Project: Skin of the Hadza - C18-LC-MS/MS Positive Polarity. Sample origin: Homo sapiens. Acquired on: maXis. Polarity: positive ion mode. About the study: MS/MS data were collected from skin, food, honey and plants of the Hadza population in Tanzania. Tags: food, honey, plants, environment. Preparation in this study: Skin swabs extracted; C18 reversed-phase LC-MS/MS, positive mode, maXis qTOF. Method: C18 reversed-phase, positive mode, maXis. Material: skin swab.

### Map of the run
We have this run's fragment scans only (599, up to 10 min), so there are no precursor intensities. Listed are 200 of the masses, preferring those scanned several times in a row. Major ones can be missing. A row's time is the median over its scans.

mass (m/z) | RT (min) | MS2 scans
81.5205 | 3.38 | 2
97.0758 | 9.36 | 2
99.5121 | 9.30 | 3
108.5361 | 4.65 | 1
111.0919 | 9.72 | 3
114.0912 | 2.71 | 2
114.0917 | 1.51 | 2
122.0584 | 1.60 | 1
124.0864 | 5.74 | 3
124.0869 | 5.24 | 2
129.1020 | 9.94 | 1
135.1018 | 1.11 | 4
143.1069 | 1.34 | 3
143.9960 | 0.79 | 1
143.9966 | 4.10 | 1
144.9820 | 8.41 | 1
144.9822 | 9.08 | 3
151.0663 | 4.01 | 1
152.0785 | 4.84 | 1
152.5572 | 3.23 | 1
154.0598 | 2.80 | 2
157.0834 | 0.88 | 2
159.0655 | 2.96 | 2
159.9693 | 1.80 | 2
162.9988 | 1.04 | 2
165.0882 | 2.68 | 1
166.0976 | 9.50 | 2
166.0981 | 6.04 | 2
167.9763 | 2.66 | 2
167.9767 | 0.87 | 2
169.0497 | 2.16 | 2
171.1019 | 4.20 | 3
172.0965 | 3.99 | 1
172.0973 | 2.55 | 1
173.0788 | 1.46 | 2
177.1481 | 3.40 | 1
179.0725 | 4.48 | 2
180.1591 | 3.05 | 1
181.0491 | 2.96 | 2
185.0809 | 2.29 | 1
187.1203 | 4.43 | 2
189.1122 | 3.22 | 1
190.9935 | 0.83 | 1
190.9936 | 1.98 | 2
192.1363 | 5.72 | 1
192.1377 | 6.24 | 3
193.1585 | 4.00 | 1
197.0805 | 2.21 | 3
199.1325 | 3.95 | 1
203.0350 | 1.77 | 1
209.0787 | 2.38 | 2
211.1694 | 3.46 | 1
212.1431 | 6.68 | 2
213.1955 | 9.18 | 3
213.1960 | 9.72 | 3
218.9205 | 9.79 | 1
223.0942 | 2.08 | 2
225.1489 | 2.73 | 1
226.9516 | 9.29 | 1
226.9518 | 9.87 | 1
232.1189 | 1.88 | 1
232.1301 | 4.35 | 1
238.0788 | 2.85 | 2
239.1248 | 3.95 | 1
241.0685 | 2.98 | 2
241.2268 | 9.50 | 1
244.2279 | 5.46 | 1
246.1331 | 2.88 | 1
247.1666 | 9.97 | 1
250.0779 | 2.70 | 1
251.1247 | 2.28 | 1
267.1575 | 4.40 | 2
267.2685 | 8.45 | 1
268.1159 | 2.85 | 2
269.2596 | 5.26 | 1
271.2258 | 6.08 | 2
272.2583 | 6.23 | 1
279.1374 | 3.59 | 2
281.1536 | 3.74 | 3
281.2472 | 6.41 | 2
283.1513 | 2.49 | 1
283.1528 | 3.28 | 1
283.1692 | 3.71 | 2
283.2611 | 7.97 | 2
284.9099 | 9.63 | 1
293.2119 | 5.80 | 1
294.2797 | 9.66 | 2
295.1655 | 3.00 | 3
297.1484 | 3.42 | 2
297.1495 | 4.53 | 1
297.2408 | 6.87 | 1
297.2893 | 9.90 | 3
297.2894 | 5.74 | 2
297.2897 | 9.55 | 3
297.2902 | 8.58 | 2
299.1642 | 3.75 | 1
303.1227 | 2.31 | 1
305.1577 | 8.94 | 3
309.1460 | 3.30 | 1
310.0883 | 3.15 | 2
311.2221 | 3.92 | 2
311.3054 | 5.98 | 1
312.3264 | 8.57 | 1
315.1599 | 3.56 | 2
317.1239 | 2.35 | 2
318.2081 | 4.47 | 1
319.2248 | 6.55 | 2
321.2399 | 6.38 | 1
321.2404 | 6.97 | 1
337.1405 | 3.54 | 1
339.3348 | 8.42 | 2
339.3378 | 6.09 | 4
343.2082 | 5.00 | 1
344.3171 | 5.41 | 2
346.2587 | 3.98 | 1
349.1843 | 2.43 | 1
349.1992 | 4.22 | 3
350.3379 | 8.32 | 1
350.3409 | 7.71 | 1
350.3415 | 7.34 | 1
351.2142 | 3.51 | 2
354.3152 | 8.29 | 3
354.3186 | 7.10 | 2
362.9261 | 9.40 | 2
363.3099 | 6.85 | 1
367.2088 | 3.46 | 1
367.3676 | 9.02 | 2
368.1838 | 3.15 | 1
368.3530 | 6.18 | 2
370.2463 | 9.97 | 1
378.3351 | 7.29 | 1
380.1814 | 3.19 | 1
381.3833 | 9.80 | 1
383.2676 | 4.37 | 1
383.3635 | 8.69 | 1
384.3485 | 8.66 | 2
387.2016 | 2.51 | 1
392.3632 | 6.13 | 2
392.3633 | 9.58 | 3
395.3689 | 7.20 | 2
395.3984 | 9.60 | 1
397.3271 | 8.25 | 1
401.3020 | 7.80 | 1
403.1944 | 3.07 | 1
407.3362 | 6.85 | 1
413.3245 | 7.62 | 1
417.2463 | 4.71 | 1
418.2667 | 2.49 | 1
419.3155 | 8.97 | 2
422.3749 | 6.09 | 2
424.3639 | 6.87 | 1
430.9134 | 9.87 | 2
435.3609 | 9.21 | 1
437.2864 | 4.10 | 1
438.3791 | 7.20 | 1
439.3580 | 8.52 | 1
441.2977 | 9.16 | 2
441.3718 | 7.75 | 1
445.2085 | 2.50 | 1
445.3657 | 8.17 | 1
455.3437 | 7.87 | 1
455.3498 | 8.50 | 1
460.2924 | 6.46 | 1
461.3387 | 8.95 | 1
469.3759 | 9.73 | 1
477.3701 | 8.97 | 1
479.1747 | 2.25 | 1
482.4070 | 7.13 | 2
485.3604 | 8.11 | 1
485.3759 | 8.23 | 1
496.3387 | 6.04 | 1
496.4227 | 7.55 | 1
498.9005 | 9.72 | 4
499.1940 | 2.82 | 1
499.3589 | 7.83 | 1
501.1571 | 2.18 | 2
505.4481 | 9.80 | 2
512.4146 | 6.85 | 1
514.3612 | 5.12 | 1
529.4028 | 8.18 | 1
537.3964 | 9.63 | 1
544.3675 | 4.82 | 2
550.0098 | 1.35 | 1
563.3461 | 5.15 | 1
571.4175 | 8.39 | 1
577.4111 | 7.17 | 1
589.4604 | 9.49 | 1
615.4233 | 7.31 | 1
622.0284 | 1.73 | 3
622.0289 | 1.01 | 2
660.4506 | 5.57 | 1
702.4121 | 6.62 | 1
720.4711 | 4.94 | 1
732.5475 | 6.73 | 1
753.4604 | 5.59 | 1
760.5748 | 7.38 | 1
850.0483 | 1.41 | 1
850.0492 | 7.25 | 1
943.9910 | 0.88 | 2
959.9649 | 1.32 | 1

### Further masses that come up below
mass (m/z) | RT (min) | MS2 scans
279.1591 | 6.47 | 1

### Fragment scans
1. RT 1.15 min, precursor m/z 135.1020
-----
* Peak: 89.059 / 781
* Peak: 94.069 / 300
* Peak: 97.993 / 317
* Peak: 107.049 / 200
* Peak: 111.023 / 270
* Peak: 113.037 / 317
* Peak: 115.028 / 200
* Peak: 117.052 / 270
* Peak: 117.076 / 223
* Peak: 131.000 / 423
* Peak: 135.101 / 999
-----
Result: Likely formula C6H14O3 ([M+H]+, ion C6H15O3+).

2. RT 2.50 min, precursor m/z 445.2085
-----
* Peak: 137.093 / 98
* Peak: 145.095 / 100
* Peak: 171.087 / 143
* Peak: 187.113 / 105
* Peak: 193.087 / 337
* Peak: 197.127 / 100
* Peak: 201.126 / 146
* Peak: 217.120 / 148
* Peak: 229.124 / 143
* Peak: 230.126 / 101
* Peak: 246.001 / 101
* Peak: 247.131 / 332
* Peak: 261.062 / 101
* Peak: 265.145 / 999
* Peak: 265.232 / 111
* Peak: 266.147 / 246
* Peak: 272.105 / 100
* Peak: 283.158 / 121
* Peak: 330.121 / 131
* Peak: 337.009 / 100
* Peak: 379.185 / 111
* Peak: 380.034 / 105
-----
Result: [M+H]+ of C21H32O10; a weak lead is dihydrophaseic acid 4-O-glucoside, CC(C=CC1(O)C2(C)COC1(C)CC(OC1OC(CO)C(O)C(O)C1O)C2)=CC(=O)O or something close to it.
Peak formulas, by exact mass:
265.145: C15H21O4+
261.062: C10H13O8+
229.124: C15H17O2+
201.126: C14H17O+
193.087: C11H13O3+
187.113: C13H15O+
Ranked candidates for C21H32O10 [M+H]+:
dihydrophaseic acid 4-O-glucoside, CC(C=CC1(O)C2(C)COC1(C)CC(OC1OC(CO)C(O)C(O)C1O)C2)=CC(=O)O (0.43)
none of these (0.57)

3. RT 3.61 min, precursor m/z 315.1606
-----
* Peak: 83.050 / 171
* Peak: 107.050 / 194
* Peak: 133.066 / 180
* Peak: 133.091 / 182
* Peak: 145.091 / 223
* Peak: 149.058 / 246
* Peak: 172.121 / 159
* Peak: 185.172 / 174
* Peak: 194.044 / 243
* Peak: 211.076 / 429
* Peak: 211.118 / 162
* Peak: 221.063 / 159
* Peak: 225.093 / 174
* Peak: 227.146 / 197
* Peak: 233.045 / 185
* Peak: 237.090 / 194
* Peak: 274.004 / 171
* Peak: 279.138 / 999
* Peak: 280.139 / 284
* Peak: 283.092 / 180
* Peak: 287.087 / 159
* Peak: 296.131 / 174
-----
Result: Likely formula C19H22O4 ([M+H]+, ion C19H23O4+). Some main peaks are unassigned, so the spectrum may be mixed.

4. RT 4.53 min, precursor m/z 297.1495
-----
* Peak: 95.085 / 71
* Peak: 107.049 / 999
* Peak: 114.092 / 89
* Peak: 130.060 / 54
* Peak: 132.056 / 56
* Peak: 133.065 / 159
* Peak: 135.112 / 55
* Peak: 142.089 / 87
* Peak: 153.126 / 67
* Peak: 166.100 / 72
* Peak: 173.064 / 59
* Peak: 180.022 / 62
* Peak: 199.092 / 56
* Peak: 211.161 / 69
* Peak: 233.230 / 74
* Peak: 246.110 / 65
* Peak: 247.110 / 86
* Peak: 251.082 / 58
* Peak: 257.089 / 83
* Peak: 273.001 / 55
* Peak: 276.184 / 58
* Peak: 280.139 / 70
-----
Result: Likely formula C19H20O3 ([M+H]+, ion C19H21O3+).
Peak formulas, by exact mass:
133.065: C9H9O+
107.049: C7H7O+
95.085: C7H11+
Ranked candidates for C19H20O3 [M+H]+:
Platyphyllenone, O=C(C=CCCc1ccc(O)cc1)CCc1ccc(O)cc1 (0.21)
none of these (0.79)

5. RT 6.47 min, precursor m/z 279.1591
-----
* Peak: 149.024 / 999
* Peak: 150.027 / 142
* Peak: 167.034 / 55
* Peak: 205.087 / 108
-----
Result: [M+H]+ of C16H22O4; a weak lead is Dibutyl phthalate, CCCCOC(=O)c1ccccc1C(=O)OCCCC or something close to it.
Peak formulas, by exact mass:
205.087: C12H13O3+
167.034: C8H7O4+
149.024: C8H5O3+
Ranked candidates for C16H22O4 [M+H]+:
Dibutyl phthalate, CCCCOC(=O)c1ccccc1C(=O)OCCCC (0.19)
2-O-butan-2-yl 1-O-butyl benzene-1,2-dicarboxylate, CCCCOC(=O)c1ccccc1C(=O)OC(C)CC (0.06)
Diisobutyl phthalate, CC(C)COC(=O)c1ccccc1C(=O)OCC(C)C (0.05)
Octyl hydrogen phthalate, CCCCCCCCOC(=O)c1ccccc1C(=O)O (0.03)
none of these (0.67)

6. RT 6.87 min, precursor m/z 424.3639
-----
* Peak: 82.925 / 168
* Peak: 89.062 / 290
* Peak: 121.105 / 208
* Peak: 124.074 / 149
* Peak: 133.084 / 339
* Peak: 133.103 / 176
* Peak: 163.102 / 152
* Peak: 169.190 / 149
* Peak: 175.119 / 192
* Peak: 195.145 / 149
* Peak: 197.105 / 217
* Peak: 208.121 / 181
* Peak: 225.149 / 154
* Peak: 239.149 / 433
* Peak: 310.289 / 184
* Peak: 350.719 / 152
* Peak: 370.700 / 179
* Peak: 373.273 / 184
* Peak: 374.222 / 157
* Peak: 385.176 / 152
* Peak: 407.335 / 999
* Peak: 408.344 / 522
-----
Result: Likely Laureth-5, CCCCCCCCCCCCOCCOCCOCCOCCOCCO or a close isomer (C22H46O6, [M+NH4]+). Some main peaks are unassigned, so the spectrum may be mixed.

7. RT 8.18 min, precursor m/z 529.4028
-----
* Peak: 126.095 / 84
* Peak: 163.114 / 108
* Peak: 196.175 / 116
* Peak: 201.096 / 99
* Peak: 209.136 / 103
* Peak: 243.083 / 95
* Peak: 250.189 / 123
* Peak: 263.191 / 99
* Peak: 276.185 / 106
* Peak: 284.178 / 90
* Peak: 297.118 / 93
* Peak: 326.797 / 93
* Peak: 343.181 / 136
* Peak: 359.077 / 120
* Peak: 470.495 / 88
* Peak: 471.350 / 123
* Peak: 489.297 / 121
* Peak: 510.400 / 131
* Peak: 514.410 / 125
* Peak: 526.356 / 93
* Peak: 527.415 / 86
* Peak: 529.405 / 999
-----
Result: [M]+ of C32H53N2O4; a weak lead is Rocuronium, C=CC[N+]1(C2CC3C4CCC5CC(O)C(N6CCOCC6)CC5(C)C4CCC3(C)C2OC(C)=O)CCCC1 or something close to it.

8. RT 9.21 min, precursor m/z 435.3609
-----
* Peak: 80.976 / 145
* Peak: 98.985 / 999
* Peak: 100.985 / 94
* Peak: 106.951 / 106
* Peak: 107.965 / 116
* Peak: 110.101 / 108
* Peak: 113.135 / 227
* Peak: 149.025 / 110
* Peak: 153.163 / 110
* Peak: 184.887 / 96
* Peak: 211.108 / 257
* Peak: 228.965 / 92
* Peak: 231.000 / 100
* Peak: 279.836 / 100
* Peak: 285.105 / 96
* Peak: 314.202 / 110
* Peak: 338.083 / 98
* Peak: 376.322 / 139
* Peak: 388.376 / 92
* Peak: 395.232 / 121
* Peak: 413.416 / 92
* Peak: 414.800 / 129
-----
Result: [M+H]+ of C24H51O4P; best candidate, uncertain: Tris(2-ethylhexyl)phosphate, CCCCC(CC)COP(=O)(OCC(CC)CCCC)OCC(CC)CCCC.

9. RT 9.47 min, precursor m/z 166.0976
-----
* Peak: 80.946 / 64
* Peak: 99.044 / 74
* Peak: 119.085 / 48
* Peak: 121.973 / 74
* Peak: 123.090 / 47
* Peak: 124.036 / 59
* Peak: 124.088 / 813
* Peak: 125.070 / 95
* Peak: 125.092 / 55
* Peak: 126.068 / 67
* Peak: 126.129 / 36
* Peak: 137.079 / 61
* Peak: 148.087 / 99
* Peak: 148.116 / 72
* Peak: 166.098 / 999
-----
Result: Likely formula C8H11N3O ([M+H]+, ion C8H12N3O+). A better scan would help confirm this.
Peak formulas, by exact mass:
166.098: C8H12N3O+ (precursor)
148.087: C8H10N3+
124.088: C6H10N3+
Ranked candidates for C8H11N3O [M+H]+:
N-(2,5-dimethylpyrimidin-4-yl)acetamide, CC(=O)Nc1nc(C)ncc1C (in silico) (0.07)
CC(=O)Nc1cnc(C)nc1C (in silico) (0.03)
CC(=O)Nc1nc(C)cnc1C (in silico) (0.03)
none of these (0.87)

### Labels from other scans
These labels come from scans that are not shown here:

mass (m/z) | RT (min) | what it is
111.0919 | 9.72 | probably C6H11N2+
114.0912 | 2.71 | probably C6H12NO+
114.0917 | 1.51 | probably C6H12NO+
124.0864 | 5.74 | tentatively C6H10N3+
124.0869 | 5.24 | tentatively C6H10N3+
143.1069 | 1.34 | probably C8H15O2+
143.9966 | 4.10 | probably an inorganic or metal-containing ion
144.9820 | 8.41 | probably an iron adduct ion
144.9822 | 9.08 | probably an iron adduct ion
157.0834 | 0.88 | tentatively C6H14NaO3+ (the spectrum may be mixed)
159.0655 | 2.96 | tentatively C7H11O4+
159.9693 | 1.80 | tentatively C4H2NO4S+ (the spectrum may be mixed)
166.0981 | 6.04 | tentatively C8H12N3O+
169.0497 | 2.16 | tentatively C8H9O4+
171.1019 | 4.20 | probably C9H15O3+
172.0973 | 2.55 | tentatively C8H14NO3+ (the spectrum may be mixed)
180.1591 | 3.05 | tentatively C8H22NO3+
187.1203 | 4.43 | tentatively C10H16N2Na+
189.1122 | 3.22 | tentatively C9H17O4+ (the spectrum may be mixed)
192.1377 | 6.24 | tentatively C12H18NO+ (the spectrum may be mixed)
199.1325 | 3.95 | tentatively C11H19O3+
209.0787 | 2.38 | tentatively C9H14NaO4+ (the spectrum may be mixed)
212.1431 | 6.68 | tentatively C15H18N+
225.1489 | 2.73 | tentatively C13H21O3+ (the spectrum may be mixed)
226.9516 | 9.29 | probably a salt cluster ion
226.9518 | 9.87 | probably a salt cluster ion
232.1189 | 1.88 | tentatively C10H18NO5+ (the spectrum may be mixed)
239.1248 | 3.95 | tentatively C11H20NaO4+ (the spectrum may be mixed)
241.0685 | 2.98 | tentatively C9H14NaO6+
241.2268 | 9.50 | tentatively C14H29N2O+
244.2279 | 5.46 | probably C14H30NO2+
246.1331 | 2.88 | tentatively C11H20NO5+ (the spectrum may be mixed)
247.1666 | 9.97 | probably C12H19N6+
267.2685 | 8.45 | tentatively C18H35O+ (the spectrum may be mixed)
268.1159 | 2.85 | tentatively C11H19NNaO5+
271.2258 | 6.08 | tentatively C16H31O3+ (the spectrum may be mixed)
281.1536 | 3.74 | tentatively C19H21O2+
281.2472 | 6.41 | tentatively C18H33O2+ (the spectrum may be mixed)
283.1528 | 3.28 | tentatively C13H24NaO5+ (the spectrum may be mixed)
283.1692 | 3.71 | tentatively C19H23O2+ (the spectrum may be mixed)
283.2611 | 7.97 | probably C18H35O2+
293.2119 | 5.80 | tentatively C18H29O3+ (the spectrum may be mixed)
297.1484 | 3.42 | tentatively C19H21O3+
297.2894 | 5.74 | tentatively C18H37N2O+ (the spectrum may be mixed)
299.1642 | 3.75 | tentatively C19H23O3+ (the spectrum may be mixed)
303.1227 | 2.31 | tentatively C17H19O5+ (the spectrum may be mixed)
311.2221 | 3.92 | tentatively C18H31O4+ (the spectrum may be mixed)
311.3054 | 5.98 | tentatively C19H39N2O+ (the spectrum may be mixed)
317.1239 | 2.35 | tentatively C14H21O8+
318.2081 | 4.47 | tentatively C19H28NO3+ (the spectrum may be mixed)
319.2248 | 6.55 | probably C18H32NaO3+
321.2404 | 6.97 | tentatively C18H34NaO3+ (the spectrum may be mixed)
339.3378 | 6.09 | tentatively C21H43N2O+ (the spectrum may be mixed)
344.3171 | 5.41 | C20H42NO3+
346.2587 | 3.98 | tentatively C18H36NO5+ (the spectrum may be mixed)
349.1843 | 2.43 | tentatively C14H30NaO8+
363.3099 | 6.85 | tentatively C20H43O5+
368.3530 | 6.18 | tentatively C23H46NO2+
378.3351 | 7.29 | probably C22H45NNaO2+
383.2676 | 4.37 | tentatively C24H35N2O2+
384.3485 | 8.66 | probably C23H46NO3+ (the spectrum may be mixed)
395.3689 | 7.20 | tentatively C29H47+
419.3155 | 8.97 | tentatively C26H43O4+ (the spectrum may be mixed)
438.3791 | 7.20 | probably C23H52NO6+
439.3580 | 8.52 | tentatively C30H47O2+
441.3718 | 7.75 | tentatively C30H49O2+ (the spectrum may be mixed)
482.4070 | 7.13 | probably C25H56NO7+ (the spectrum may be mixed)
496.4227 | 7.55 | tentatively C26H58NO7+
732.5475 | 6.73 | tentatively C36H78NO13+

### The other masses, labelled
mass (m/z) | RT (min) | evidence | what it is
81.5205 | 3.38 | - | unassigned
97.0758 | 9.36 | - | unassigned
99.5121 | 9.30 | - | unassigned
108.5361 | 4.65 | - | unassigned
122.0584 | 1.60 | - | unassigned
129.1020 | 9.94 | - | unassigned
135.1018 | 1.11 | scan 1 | probably C6H14O3 [M+H]+
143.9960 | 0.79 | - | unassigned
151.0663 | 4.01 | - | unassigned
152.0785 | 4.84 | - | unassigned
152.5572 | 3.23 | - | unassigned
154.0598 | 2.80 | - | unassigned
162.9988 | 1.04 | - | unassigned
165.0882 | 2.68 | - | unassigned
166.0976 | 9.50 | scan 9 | probably C8H11N3O [M+H]+
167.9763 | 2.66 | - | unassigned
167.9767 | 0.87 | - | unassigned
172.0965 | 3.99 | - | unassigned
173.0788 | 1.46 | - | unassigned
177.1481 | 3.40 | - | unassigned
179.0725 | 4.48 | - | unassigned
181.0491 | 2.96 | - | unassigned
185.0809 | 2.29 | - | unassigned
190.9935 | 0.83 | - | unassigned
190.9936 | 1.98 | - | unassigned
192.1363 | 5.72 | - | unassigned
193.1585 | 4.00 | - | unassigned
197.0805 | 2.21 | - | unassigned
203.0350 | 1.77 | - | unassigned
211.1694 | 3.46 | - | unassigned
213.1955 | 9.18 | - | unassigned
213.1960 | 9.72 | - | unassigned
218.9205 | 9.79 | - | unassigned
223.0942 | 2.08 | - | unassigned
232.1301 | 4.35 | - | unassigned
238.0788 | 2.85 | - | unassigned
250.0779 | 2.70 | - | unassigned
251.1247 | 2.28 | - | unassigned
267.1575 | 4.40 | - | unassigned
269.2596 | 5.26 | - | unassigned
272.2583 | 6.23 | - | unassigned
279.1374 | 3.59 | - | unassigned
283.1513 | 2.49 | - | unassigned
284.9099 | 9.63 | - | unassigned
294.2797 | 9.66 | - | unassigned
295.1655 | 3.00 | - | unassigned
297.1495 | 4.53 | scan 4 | probably C19H20O3 [M+H]+
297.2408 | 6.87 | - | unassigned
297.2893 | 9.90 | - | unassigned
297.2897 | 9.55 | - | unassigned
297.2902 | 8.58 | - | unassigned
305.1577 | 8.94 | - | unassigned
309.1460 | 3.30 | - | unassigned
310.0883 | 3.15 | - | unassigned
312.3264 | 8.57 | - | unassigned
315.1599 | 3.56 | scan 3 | probably C19H22O4 [M+H]+ (the spectrum may be mixed)
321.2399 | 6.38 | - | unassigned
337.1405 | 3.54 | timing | probably [M+Na]+ of the molecule that gives 315.1599 (C19H22O4)
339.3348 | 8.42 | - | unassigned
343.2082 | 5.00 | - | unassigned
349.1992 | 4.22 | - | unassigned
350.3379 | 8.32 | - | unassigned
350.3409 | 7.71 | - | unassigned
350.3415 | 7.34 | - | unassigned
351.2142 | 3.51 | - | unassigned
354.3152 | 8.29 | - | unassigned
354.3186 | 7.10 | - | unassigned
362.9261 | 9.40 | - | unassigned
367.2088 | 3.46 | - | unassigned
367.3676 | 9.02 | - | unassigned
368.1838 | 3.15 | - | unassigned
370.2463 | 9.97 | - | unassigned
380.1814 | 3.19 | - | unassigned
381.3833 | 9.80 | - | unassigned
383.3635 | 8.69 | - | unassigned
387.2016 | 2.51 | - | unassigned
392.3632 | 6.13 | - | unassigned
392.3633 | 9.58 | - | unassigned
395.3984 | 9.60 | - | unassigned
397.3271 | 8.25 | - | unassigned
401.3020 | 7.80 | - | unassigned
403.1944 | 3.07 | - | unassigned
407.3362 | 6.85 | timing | probably [M+H]+ of the molecule that gives 424.3639 (likely Laureth-5 or an isomer), usually a lab contaminant
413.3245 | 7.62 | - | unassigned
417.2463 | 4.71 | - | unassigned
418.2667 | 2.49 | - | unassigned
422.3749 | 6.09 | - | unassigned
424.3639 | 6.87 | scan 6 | likely Laureth-5 or an isomer, C22H46O6 [M+NH4]+ (the spectrum may be mixed), usually a lab contaminant
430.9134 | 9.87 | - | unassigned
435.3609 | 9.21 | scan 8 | tentatively Tris(2-ethylhexyl)phosphate, C24H51O4P [M+H]+, usually a lab contaminant
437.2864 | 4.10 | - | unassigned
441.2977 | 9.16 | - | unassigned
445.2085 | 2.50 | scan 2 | tentatively dihydrophaseic acid 4-O-glucoside or an isomer, C21H32O10 [M+H]+
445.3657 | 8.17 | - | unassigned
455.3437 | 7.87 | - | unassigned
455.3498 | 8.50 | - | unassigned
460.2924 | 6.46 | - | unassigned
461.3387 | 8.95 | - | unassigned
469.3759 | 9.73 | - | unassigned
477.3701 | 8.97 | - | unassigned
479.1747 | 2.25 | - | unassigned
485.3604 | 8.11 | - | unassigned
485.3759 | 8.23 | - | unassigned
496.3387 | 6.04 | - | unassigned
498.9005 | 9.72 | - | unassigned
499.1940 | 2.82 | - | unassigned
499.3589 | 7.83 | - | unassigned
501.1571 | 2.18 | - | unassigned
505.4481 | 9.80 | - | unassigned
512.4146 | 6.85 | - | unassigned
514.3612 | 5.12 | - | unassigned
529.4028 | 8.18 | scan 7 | tentatively Rocuronium or an isomer, C32H53N2O4 [M]+
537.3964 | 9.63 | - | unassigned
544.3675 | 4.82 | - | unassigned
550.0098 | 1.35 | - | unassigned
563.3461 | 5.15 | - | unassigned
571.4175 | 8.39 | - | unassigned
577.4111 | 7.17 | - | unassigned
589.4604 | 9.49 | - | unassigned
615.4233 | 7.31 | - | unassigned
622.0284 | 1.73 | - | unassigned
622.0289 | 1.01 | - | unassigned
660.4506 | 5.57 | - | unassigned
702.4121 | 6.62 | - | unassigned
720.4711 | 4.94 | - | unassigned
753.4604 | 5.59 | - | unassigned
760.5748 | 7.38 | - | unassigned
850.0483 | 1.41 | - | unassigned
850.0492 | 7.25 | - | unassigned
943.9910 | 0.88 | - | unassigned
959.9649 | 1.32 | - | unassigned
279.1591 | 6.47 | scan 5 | tentatively Dibutyl phthalate or an isomer, C16H22O4 [M+H]+, usually a lab contaminant

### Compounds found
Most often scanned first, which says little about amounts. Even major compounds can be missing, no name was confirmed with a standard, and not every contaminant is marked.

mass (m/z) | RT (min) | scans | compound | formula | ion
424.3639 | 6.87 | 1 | likely Laureth-5 or an isomer (the spectrum may be mixed), usually a lab contaminant | C22H46O6 | [M+NH4]+
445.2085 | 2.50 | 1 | tentatively dihydrophaseic acid 4-O-glucoside or an isomer | C21H32O10 | [M+H]+
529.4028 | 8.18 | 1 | tentatively Rocuronium or an isomer | C32H53N2O4 | [M]+
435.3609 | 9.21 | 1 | tentatively Tris(2-ethylhexyl)phosphate, usually a lab contaminant | C24H51O4P | [M+H]+
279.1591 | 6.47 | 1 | tentatively Dibutyl phthalate or an isomer, usually a lab contaminant | C16H22O4 | [M+H]+